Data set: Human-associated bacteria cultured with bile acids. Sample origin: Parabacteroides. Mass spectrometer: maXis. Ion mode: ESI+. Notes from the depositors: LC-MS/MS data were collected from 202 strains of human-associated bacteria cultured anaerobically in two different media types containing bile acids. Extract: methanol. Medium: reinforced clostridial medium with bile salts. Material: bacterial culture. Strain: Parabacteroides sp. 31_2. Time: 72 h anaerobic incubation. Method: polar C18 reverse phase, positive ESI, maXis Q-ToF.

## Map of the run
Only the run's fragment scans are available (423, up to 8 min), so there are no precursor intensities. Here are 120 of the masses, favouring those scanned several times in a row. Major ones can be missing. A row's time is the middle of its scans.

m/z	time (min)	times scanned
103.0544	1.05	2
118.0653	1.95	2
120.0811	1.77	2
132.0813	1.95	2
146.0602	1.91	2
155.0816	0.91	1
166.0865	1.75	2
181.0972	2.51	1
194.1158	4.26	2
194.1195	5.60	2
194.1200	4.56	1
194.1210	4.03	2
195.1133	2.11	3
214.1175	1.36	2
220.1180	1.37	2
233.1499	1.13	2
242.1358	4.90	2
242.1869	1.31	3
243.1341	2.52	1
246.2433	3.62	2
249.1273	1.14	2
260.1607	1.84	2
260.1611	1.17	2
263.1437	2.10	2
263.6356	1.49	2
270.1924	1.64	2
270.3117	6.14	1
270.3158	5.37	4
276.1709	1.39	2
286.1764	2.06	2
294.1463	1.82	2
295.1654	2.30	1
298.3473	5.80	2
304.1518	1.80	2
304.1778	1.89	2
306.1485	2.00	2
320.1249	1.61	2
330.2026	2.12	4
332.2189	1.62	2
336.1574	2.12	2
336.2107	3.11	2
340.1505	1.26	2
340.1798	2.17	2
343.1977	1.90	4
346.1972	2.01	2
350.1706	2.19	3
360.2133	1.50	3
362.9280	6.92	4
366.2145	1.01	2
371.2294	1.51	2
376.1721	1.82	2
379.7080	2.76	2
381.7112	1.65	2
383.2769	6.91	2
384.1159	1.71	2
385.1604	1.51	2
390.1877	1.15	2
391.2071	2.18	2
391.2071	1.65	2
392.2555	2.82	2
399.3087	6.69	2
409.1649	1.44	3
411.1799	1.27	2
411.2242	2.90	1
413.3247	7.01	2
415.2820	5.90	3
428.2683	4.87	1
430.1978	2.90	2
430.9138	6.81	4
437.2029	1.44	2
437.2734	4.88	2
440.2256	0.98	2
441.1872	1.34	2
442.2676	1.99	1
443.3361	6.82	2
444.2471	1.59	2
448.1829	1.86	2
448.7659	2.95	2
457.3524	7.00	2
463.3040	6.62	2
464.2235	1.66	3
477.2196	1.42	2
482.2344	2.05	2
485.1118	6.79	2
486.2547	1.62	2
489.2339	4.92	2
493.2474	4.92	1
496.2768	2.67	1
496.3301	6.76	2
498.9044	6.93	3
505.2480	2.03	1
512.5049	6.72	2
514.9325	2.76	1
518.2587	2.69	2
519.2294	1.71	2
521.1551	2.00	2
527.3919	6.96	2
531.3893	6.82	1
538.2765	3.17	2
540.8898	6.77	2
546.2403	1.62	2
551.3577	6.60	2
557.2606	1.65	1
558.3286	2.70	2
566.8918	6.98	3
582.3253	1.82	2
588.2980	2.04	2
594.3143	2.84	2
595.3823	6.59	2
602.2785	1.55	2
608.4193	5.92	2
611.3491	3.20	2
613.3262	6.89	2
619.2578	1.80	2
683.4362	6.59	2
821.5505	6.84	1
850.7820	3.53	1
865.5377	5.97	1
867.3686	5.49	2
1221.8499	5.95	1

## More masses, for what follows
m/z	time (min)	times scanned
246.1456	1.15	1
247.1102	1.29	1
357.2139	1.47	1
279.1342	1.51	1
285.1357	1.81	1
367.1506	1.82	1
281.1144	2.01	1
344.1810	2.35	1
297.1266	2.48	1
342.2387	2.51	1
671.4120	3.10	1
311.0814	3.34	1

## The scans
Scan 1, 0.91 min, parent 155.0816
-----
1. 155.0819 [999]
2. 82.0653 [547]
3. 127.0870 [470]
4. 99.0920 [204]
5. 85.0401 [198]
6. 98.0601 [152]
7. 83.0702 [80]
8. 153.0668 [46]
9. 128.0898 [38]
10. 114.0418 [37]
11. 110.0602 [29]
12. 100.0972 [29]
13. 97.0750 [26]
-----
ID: [M+H]+ of C7H10N2O2; probably Cyclo-prolylglycine, O=C1NCC(=O)N2CCCC12 or a near isomer. Class: Carboxylic acids and derivatives.
Peak formulas, by exact mass:
  82.0653: C5H8N+ (loss of C2H3NO2)
  85.0401: C3H5N2O+ (loss of C4H6O)
  97.0750: C5H9N2+ (loss of C2H2O2)
  98.0601: C5H8NO+ (loss of C2H3NO)
  99.0920: C5H11N2+ (loss of C2O2)
  110.0602: C6H8NO+ (loss of CH3NO)
  127.0870: C6H11N2O+ (loss of CO)
  155.0819: C7H11N2O2+ precursor

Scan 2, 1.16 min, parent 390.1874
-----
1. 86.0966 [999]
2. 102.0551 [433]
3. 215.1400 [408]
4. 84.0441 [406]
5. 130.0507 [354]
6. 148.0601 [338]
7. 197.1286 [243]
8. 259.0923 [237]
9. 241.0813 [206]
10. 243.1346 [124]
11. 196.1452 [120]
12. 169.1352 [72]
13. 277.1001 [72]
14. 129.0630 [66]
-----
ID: Tentatively Leu-Glu-Glu, CC(C)CC(N)C(=O)NC(CCC(=O)O)C(=O)NC(CCC(=O)O)C(=O)O or a related isomer (C16H27N3O8, [M+H]+). Class: Polypeptides.
Peak formulas, by exact mass:
  84.0441: C4H6NO+
  86.0966: C5H12N+
  102.0551: C4H8NO2+
  130.0507: C5H8NO3+
  148.0601: C5H10NO4+
  196.1452: C10H18N3O+
  197.1286: C10H17N2O2+
  215.1400: C10H19N2O3+
  241.0813: C10H13N2O5+
  243.1346: C11H19N2O4+
  259.0923: C10H15N2O6+
Possible structures for C16H27N3O8 [M+H]+ (probability):
  Leu-Glu-Glu, CC(C)CC(N)C(=O)NC(CCC(=O)O)C(=O)NC(CCC(=O)O)C(=O)O 0.40
  Ile-Glu-Glu, CCC(C)C(N)C(=O)NC(CCC(=O)O)C(=O)NC(CCC(=O)O)C(=O)O 0.06
  not listed 0.54

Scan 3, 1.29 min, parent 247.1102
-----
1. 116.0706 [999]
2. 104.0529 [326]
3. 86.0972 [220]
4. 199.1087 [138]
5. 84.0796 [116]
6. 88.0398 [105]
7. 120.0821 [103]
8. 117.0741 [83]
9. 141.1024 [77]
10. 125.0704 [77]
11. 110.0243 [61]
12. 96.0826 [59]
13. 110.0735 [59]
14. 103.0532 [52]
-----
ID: [M+H]+ of C10H18N2O3S; probably Methionylproline, CSCCC(N)C(=O)N1CCCC1C(=O)O or a near isomer. Class: Carboxylic acids and derivatives.
Peak formulas, by exact mass:
  86.0972: C5H12N+
  88.0398: C3H6NO2+
  104.0529: C4H10NS+
  110.0243: C5H4NO2+
  116.0706: C5H10NO2+
  125.0704: C6H9N2O+
  141.1024: C7H13N2O+
  199.1087: C9H15N2O3+ (loss of CH4S)

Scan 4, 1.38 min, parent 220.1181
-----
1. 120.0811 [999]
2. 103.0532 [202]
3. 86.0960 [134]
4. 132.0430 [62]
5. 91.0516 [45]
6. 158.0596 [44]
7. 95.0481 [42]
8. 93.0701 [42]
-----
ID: Likely pantothenic acid, CC(C)(CO)C(O)C(=O)NCCC(=O)O (C9H17NO5, [M+H]+). A better scan would help confirm this.
Peak formulas, by exact mass:
  86.0960: C5H12N+
  93.0701: C7H9+
  120.0811: C8H10N+
Possible structures for C9H17NO5 [M+H]+ (probability):
  pantothenic acid, CC(C)(CO)C(O)C(=O)NCCC(=O)O 0.83
  not listed 0.17

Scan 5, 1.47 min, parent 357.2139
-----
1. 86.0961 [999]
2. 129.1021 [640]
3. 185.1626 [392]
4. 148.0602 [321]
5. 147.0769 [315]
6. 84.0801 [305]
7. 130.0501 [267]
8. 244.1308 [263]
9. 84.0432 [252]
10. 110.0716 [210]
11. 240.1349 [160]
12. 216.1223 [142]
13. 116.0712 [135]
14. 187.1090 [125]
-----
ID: Tentatively Ile-Pro-Gln, CCC(C)C(N)C(=O)N1CCCC1C(=O)NC(CCC(N)=O)C(=O)O or a related isomer (C16H28N4O5, [M+H]+). A better scan would help confirm this.
Peak formulas, by exact mass:
  84.0801: C5H10N+
  86.0961: C5H12N+
  110.0716: C5H8N3+
  116.0712: C5H10NO2+
  129.1021: C6H13N2O+
  130.0501: C5H8NO3+
  147.0769: C5H11N2O3+
  148.0602: C5H10NO4+
  216.1223: C10H18NO4+
  240.1349: C11H18N3O3+
Possible structures for C16H28N4O5 [M+H]+ (probability):
  Ile-Pro-Gln, CCC(C)C(N)C(=O)N1CCCC1C(=O)NC(CCC(N)=O)C(=O)O 0.31
  Leu-Pro-Gln, CC(C)CC(N)C(=O)N1CCCC1C(=O)NC(CCC(N)=O)C(=O)O 0.16
  not listed 0.53

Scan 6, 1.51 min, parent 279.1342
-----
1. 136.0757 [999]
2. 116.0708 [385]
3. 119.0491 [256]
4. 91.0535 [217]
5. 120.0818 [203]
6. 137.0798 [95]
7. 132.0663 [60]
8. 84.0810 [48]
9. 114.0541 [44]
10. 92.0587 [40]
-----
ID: Formula C14H18N2O4, ion [M+H]+. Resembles tyrosyl-proline (NC(Cc1ccc(O)cc1)C(=O)N1CCCC1C(=O)O) but not peak for peak; possibly an isomer. (Organic acids and derivatives > Carboxylic acids and derivatives).
Peak formulas, by exact mass:
  84.0810: C5H10N+
  91.0535: C7H7+
  114.0541: C5H8NO2+
  116.0708: C5H10NO2+
  119.0491: C8H7O+
  132.0663: C5H10NO3+
  136.0757: C8H10NO+

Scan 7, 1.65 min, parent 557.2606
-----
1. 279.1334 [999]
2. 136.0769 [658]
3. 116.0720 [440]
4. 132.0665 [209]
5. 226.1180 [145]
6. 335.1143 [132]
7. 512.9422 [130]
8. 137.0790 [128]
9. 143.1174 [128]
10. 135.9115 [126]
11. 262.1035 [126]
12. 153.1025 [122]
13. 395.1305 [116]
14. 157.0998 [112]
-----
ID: Tentatively tyrosyl-proline, NC(Cc1ccc(O)cc1)C(=O)N1CCCC1C(=O)O or a related isomer (C14H18N2O4, [2M+H]+). Another ion of the same compound would help confirm this.
Peak formulas, by exact mass:
  143.1174: C7H15N2O+
  153.1025: C8H13N2O+
  226.1180: C10H16N3O3+
  262.1035: C9H16N3O6+
  279.1334: C14H19N2O4+
  395.1305: C17H21N3O8+•

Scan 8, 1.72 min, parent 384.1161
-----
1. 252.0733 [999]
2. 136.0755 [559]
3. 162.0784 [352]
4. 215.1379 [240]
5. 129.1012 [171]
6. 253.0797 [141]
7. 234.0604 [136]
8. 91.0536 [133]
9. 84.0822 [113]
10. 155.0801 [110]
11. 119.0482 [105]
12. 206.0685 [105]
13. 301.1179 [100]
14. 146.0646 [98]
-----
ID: Likely S-N6-succinyladenosine, O=C(O)CC(Nc1ncnc2c1ncn2C1OC(CO)C(O)C1O)C(=O)O (C14H17N5O8, [M+H]+). Class: Purine nucleosides.
Peak formulas, by exact mass:
  91.0536: C7H7+
  136.0755: C8H10NO+
  155.0801: C5H9N5O+•
  206.0685: C10H10N2O3+•
  234.0604: C8H12NO7+
  252.0733: C9H10N5O4+
Possible structures for C14H17N5O8 [M+H]+ (probability):
  S-N6-succinyladenosine, O=C(O)CC(Nc1ncnc2c1ncn2C1OC(CO)C(O)C1O)C(=O)O 0.77
  not listed 0.23

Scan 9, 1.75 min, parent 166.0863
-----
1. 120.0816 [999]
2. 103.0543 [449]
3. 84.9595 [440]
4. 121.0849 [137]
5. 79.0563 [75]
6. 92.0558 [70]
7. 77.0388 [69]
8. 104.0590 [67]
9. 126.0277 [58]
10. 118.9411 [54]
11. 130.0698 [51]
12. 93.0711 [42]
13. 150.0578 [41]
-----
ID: Likely Phenylalanine, NC(Cc1ccccc1)C(=O)O (C9H11NO2, [M+H]+). Class: Carboxylic acids and derivatives.
Peak formulas, by exact mass:
  77.0388: C6H5+ phenyl
  103.0543: C8H7+ (loss of CH5NO2)
  120.0816: C8H10N+ phenylalanine immonium
Possible structures for C9H11NO2 [M+H]+ (probability):
  Phenylalanine, NC(Cc1ccccc1)C(=O)O 0.88
  not listed 0.12

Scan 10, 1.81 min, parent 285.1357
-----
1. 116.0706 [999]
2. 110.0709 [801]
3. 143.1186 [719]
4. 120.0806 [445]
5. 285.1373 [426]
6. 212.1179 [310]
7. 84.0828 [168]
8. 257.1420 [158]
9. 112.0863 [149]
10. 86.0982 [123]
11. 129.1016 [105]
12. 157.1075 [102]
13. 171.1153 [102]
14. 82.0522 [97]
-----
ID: Tentatively CYCLO(-HIS-PHE), O=C1NC(Cc2cnc[nH]2)C(=O)NC1Cc1ccccc1 or a related isomer (C15H16N4O2, [M+H]+). Class: Carboxylic acids and derivatives.
Peak formulas, by exact mass:
  110.0709: C5H8N3+
  112.0863: C5H10N3+
  116.0706: C5H10NO2+
  120.0806: C8H10N+
  212.1179: C13H14N3+ (loss of C2H3NO2)
  285.1373: C15H17N4O2+ precursor

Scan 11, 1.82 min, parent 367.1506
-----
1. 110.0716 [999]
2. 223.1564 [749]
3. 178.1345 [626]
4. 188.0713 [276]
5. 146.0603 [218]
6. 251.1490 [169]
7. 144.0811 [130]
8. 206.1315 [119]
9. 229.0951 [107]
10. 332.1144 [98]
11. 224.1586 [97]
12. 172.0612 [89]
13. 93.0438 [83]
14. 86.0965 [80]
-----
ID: Tentatively 1-beta-D-Glucopyranosyl-L-tryptophan, NC(Cc1cn(C2OC(CO)C(O)C(O)C2O)c2ccccc12)C(=O)O or a related isomer (C17H22N2O7, [M+H]+).
Peak formulas, by exact mass:
  86.0965: C5H12N+
  93.0438: C5H5N2+
  144.0811: C10H10N+
  146.0603: C9H8NO+
  172.0612: C7H10NO4+
  178.1345: C12H18O+•
  188.0713: C11H10NO2+
  223.1564: C13H21NO2+•
  229.0951: C10H15NO5+•
  332.1144: C17H18NO6+ (loss of H2O + NH3)
Possible structures for C17H22N2O7 [M+H]+ (probability):
  1-beta-D-Glucopyranosyl-L-tryptophan, NC(Cc1cn(C2OC(CO)C(O)C(O)C2O)c2ccccc12)C(=O)O 0.16
  Tryptophan 2-C-mannoside, NC(Cc1c(C2OC(CO)C(O)C(O)C2O)[nH]c2ccccc12)C(=O)O 0.05
  not listed 0.79

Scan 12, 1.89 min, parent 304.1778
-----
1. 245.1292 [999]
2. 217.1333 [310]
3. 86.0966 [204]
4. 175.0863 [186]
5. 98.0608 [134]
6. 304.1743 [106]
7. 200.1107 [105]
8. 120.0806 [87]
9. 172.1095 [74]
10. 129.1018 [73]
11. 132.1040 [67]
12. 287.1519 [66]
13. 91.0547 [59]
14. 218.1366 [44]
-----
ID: [M+H]+ of C15H21N5O2; probably N=C(N)NCCCC1NC(=O)C(Cc2ccccc2)NC1=O or a near isomer. Class: Carboxylic acids and derivatives.
Peak formulas, by exact mass:
  86.0966: C5H12N+
  91.0547: C7H7+
  98.0608: C5H8NO+
  120.0806: C8H10N+
  129.1018: C6H13N2O+
  175.0863: C10H11N2O+
  217.1333: C13H17N2O+ (loss of C2H5N3O)
  245.1292: C14H17N2O2+ (loss of CH5N3)
  287.1519: C15H19N4O2+ (loss of NH3)
  304.1743: C15H22N5O2+ precursor

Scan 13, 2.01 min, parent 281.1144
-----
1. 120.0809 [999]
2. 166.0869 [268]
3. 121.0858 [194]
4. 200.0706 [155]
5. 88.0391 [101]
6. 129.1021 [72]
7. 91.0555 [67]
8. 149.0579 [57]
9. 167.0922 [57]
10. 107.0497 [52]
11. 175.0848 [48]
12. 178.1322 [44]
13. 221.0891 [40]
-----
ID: Tentatively Asp-Phe, NC(CC(=O)O)C(=O)NC(Cc1ccccc1)C(=O)O or a related isomer (C13H16N2O5, [M+H]+). Class: Carboxylic acids and derivatives.
Peak formulas, by exact mass:
  88.0391: C3H6NO2+
  107.0497: C7H7O+
  120.0809: C8H10N+
  129.1021: C6H13N2O+
  166.0869: C9H12NO2+
  200.0706: C12H10NO2+

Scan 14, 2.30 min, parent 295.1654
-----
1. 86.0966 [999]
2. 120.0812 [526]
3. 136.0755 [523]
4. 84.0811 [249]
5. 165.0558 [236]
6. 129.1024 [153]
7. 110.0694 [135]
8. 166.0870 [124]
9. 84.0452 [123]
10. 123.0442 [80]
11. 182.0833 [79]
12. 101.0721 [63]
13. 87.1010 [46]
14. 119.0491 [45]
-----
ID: [M+H]+ of C15H22N2O4; probably H-Tyr-Leu-OH, CC(C)CC(NC(=O)C(N)Cc1ccc(O)cc1)C(=O)O or a near isomer. Class: Carboxylic acids and derivatives.
Peak formulas, by exact mass:
  84.0452: C4H6NO+
  84.0811: C5H10N+
  86.0966: C5H12N+
  119.0491: C8H7O+
  120.0812: C8H10N+
  123.0442: C7H7O2+
  129.1024: C6H13N2O+
  136.0755: C8H10NO+
  166.0870: C9H12NO2+

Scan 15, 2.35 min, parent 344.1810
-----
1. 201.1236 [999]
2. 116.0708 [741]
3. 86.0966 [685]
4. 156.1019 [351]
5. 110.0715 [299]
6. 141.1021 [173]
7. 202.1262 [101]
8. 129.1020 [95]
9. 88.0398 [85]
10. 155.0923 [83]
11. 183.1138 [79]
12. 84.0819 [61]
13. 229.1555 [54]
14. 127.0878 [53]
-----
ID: Tentatively Asp-Ile-Pro, CCC(C)C(NC(=O)C(N)CC(=O)O)C(=O)N1CCCC1C(=O)O or a related isomer (C15H25N3O6, [M+H]+). Class: Carboxylic acids and derivatives.
Peak formulas, by exact mass:
  86.0966: C5H12N+
  88.0398: C3H6NO2+
  110.0715: C5H8N3+
  116.0708: C5H10NO2+
  129.1020: C6H13N2O+
  141.1021: C7H13N2O+
  156.1019: C8H14NO2+
  183.1138: C9H15N2O2+
  201.1236: C9H17N2O3+
  229.1555: C11H21N2O3+
Possible structures for C15H25N3O6 [M+H]+ (probability):
  Asp-Ile-Pro, CCC(C)C(NC(=O)C(N)CC(=O)O)C(=O)N1CCCC1C(=O)O 0.38
  Asp-Leu-Pro, CC(C)CC(NC(=O)C(N)CC(=O)O)C(=O)N1CCCC1C(=O)O 0.04
  not listed 0.58

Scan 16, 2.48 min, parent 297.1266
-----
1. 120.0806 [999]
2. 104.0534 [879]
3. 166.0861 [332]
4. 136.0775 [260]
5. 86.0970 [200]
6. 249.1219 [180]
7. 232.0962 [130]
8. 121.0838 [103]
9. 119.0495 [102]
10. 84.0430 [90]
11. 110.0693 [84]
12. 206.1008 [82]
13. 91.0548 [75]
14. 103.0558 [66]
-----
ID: [M+H]+ of C14H20N2O3S; probably H-Met-Phe-OH, CSCCC(N)C(=O)NC(Cc1ccccc1)C(=O)O or a near isomer. Class: Carboxylic acids and derivatives.
Peak formulas, by exact mass:
  86.0970: C5H12N+
  91.0548: C7H7+
  104.0534: C4H10NS+
  119.0495: C8H7O+
  120.0806: C8H10N+
  166.0861: C9H12NO2+
  206.1008: C12H16NS+ (loss of C2H5NO3)
  232.0962: C13H14NO3+
  249.1219: C13H17N2O3+ (loss of CH4S)
Possible structures for C14H20N2O3S [M+H]+ (probability):
  H-Met-Phe-OH, CSCCC(N)C(=O)NC(Cc1ccccc1)C(=O)O 0.47
  not listed 0.53

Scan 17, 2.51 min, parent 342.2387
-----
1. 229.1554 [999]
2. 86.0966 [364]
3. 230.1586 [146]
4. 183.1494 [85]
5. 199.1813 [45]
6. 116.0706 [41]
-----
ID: [M+H]+ of C17H31N3O4; probably diprotin A, CCC(C)C(N)C(=O)N1CCCC1C(=O)NC(C(=O)O)C(C)CC or a near isomer.
Peak formulas, by exact mass:
  86.0966: C5H12N+
  116.0706: C5H10NO2+
  183.1494: C10H19N2O+
  199.1813: C11H23N2O+
  229.1554: C11H21N2O3+

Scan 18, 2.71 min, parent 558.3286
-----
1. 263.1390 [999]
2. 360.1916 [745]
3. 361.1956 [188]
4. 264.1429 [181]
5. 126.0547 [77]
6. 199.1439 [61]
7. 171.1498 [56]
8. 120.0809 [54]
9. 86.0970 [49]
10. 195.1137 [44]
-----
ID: [M+H]+ of C29H43N5O6; probably CC(C)C(N)C(=O)NC(C(=O)N1CCCC1C(=O)N1CCCC1C(=O)NC(Cc1ccccc1)C(=O)O)C(C)C or a near isomer. Class: Polypeptides.
Peak formulas, by exact mass:
  86.0970: C5H12N+
  120.0809: C8H10N+
  126.0547: C6H8NO2+
  171.1498: C9H19N2O+
  195.1137: C10H15N2O2+
  199.1439: C10H19N2O2+
  263.1390: C14H19N2O3+
  360.1916: C19H26N3O4+

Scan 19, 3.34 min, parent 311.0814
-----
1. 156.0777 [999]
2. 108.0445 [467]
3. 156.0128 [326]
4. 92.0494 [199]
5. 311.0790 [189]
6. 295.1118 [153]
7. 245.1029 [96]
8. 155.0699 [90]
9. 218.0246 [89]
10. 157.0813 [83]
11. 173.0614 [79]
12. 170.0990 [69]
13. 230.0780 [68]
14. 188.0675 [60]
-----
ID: Likely Sulfadimethoxine, COc1cc(NS(=O)(=O)c2ccc(N)cc2)nc(OC)n1 (C12H14N4O4S, [M+H]+). Class: Benzene and substituted derivatives.
Peak formulas, by exact mass:
  92.0494: C6H6N+
  108.0445: C6H6NO+
  155.0699: C8H11O3+
  188.0675: C6H10N3O4+
  245.1029: C12H13N4O2+ (loss of H2O2S)
  311.0790: C12H15N4O4S+ precursor
Possible structures for C12H14N4O4S [M+H]+ (probability):
  Sulfadimethoxine, COc1cc(NS(=O)(=O)c2ccc(N)cc2)nc(OC)n1 0.76
  sulphamoprine, COc1cc(OC)nc(NS(=O)(=O)c2ccc(N)cc2)n1 0.09
  Sulfadoxine, COc1ncnc(NS(=O)(=O)c2ccc(N)cc2)c1OC 0.05
  not listed 0.10

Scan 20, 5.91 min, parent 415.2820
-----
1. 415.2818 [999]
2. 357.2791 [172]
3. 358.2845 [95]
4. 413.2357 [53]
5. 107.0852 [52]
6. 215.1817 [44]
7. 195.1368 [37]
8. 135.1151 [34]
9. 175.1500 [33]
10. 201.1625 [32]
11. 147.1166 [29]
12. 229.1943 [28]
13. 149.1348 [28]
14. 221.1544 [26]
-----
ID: ChenoDeoxyCholic acid, CC(CCC(=O)O)C1CCC2C3C(O)CC4CC(O)CCC4(C)C3CCC12C or a close isomer (C24H40O4, [M+Na]+). Class: Steroids and steroid derivatives.
Peak formulas, by exact mass:
  107.0852: C8H11+
  147.1166: C11H15+
  195.1368: C12H19O2+
  221.1544: C14H21O2+
  229.1943: C17H25+
  357.2791: C24H37O2+
  415.2818: C24H40NaO4+ precursor

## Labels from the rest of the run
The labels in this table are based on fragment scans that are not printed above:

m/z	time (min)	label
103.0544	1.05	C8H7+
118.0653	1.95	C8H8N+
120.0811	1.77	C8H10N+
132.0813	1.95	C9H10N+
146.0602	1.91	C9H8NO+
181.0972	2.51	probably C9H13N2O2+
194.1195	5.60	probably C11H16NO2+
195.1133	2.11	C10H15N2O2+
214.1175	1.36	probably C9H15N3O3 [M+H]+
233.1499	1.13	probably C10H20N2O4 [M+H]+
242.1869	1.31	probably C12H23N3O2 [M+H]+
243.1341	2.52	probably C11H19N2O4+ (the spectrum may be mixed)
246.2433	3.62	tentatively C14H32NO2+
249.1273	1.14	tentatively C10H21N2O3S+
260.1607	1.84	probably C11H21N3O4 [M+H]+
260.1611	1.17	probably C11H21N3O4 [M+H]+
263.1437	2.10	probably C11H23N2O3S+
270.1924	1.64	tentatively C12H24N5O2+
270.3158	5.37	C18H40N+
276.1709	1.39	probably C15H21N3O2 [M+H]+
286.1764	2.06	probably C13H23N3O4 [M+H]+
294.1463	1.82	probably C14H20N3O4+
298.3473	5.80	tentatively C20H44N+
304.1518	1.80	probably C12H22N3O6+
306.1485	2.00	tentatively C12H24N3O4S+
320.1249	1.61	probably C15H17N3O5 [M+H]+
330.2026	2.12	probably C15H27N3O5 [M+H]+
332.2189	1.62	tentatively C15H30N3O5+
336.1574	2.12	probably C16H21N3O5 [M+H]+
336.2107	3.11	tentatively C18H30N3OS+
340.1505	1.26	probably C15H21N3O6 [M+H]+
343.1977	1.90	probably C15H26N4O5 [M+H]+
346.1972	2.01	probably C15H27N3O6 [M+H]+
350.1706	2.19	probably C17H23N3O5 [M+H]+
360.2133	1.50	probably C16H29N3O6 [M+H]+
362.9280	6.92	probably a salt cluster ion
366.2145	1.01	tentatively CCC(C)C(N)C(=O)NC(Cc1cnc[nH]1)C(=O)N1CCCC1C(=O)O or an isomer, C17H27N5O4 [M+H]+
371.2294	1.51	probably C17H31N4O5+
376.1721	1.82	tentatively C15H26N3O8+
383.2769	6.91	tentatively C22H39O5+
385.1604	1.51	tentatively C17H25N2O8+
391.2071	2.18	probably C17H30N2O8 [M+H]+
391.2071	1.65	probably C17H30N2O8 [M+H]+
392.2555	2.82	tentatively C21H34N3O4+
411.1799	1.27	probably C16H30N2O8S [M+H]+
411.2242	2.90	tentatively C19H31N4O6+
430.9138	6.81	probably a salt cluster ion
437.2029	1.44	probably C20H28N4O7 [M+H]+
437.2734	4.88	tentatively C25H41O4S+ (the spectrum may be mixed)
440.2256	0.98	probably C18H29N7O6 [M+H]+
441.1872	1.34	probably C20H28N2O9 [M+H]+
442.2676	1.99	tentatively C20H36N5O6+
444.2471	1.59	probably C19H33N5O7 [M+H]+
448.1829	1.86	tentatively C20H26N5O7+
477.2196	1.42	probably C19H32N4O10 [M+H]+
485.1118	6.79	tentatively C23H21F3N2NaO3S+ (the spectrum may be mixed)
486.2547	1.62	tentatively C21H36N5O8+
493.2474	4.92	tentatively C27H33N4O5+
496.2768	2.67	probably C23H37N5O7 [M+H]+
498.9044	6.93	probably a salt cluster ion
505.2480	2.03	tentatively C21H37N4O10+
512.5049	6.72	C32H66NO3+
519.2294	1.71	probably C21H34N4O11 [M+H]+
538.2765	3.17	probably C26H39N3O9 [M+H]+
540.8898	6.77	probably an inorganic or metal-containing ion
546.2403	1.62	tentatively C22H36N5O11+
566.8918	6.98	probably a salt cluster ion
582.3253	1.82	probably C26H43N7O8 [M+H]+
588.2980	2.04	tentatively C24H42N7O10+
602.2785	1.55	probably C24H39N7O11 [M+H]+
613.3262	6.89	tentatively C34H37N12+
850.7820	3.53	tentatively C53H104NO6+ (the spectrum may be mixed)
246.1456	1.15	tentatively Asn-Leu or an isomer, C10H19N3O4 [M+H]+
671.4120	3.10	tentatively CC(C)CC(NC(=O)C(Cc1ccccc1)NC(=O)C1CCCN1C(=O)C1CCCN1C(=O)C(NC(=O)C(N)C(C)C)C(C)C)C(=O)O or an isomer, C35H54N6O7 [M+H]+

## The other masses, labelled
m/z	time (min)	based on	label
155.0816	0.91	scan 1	likely Cyclo-prolylglycine or an isomer, C7H10N2O2 [M+H]+
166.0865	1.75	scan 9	likely Phenylalanine, C9H11NO2 [M+H]+
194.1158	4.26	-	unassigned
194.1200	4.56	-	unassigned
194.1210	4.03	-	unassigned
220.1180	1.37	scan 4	likely pantothenic acid, C9H17NO5 [M+H]+
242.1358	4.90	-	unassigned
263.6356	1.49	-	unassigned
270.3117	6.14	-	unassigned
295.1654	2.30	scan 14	likely H-Tyr-Leu-OH or an isomer, C15H22N2O4 [M+H]+
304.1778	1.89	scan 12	likely N=C(N)NCCCC1NC(=O)C(Cc2ccccc2)NC1=O or an isomer, C15H21N5O2 [M+H]+
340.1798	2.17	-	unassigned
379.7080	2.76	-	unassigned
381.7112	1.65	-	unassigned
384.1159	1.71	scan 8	likely S-N6-succinyladenosine, C14H17N5O8 [M+H]+
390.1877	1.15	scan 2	tentatively Leu-Glu-Glu or an isomer, C16H27N3O8 [M+H]+
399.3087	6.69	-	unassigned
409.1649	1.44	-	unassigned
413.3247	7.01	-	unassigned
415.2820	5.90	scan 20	ChenoDeoxyCholic acid or an isomer, C24H40O4 [M+Na]+
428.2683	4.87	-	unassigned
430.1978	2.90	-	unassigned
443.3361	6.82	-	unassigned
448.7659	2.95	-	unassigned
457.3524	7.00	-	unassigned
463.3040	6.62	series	probably a PEG-type polymer or detergent, in a series with steps of C2H4O
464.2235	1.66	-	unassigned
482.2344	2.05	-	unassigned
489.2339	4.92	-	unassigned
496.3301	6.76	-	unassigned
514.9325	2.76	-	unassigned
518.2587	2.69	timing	probably [M+Na]+ of the molecule that gives 496.2768 (C23H37N5O7)
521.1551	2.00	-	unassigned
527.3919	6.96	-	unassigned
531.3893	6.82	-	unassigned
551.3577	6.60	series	probably a PEG-type polymer or detergent, in a series with steps of C2H4O
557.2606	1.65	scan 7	tentatively tyrosyl-proline or an isomer, C14H18N2O4 [2M+H]+
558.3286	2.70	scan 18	likely CC(C)C(N)C(=O)NC(C(=O)N1CCCC1C(=O)N1CCCC1C(=O)NC(Cc1ccccc1)C(=O)O)C(C)C or an isomer, C29H43N5O6 [M+H]+
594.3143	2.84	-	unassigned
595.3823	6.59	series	probably a PEG-type polymer or detergent, in a series with steps of C2H4O
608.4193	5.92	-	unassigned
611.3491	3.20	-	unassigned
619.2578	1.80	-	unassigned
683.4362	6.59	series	probably a PEG-type polymer or detergent, in a series with steps of C2H4O
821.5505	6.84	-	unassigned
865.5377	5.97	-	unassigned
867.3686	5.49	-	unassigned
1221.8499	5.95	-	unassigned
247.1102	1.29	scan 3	likely Methionylproline or an isomer, C10H18N2O3S [M+H]+
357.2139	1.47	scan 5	tentatively Ile-Pro-Gln or an isomer, C16H28N4O5 [M+H]+
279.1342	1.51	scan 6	tentatively tyrosyl-proline or an isomer, C14H18N2O4 [M+H]+
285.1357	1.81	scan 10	tentatively CYCLO(-HIS-PHE) or an isomer, C15H16N4O2 [M+H]+
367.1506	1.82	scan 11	tentatively 1-beta-D-Glucopyranosyl-L-tryptophan or an isomer, C17H22N2O7 [M+H]+
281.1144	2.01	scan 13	tentatively Asp-Phe or an isomer, C13H16N2O5 [M+H]+
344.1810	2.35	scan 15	tentatively Asp-Ile-Pro or an isomer, C15H25N3O6 [M+H]+
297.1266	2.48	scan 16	likely H-Met-Phe-OH or an isomer, C14H20N2O3S [M+H]+
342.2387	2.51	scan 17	likely diprotin A or an isomer, C17H31N3O4 [M+H]+
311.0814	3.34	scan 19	likely Sulfadimethoxine, C12H14N4O4S [M+H]+, often an added standard

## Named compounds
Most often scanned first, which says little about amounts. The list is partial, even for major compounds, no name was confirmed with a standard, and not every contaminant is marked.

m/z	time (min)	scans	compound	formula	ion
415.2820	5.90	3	ChenoDeoxyCholic acid or an isomer	C24H40O4	[M+Na]+
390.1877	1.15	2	tentatively Leu-Glu-Glu or an isomer	C16H27N3O8	[M+H]+
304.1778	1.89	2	likely N=C(N)NCCCC1NC(=O)C(Cc2ccccc2)NC1=O or an isomer	C15H21N5O2	[M+H]+
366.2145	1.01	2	tentatively CCC(C)C(N)C(=O)NC(Cc1cnc[nH]1)C(=O)N1CCCC1C(=O)O or an isomer	C17H27N5O4	[M+H]+
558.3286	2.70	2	likely CC(C)C(N)C(=O)NC(C(=O)N1CCCC1C(=O)N1CCCC1C(=O)NC(Cc1ccccc1)C(=O)O)C(C)C or an isomer	C29H43N5O6	[M+H]+
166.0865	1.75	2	likely Phenylalanine	C9H11NO2	[M+H]+
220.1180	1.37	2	likely pantothenic acid	C9H17NO5	[M+H]+
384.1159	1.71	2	likely S-N6-succinyladenosine	C14H17N5O8	[M+H]+
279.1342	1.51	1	tentatively tyrosyl-proline or an isomer	C14H18N2O4	[M+H]+
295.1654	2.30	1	likely H-Tyr-Leu-OH or an isomer	C15H22N2O4	[M+H]+
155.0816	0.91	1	likely Cyclo-prolylglycine or an isomer	C7H10N2O2	[M+H]+
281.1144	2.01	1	tentatively Asp-Phe or an isomer	C13H16N2O5	[M+H]+
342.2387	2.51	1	likely diprotin A or an isomer	C17H31N3O4	[M+H]+
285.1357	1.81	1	tentatively CYCLO(-HIS-PHE) or an isomer	C15H16N4O2	[M+H]+
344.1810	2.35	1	tentatively Asp-Ile-Pro or an isomer	C15H25N3O6	[M+H]+
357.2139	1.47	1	tentatively Ile-Pro-Gln or an isomer	C16H28N4O5	[M+H]+
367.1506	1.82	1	tentatively 1-beta-D-Glucopyranosyl-L-tryptophan or an isomer	C17H22N2O7	[M+H]+
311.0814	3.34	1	likely Sulfadimethoxine, often an added standard	C12H14N4O4S	[M+H]+
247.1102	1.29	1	likely Methionylproline or an isomer	C10H18N2O3S	[M+H]+
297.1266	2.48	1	likely H-Met-Phe-OH or an isomer	C14H20N2O3S	[M+H]+
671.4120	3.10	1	tentatively CC(C)CC(NC(=O)C(Cc1ccccc1)NC(=O)C1CCCN1C(=O)C1CCCN1C(=O)C(NC(=O)C(N)C(C)C)C(C)C)C(=O)O or an isomer	C35H54N6O7	[M+H]+
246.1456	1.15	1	tentatively Asn-Leu or an isomer	C10H19N3O4	[M+H]+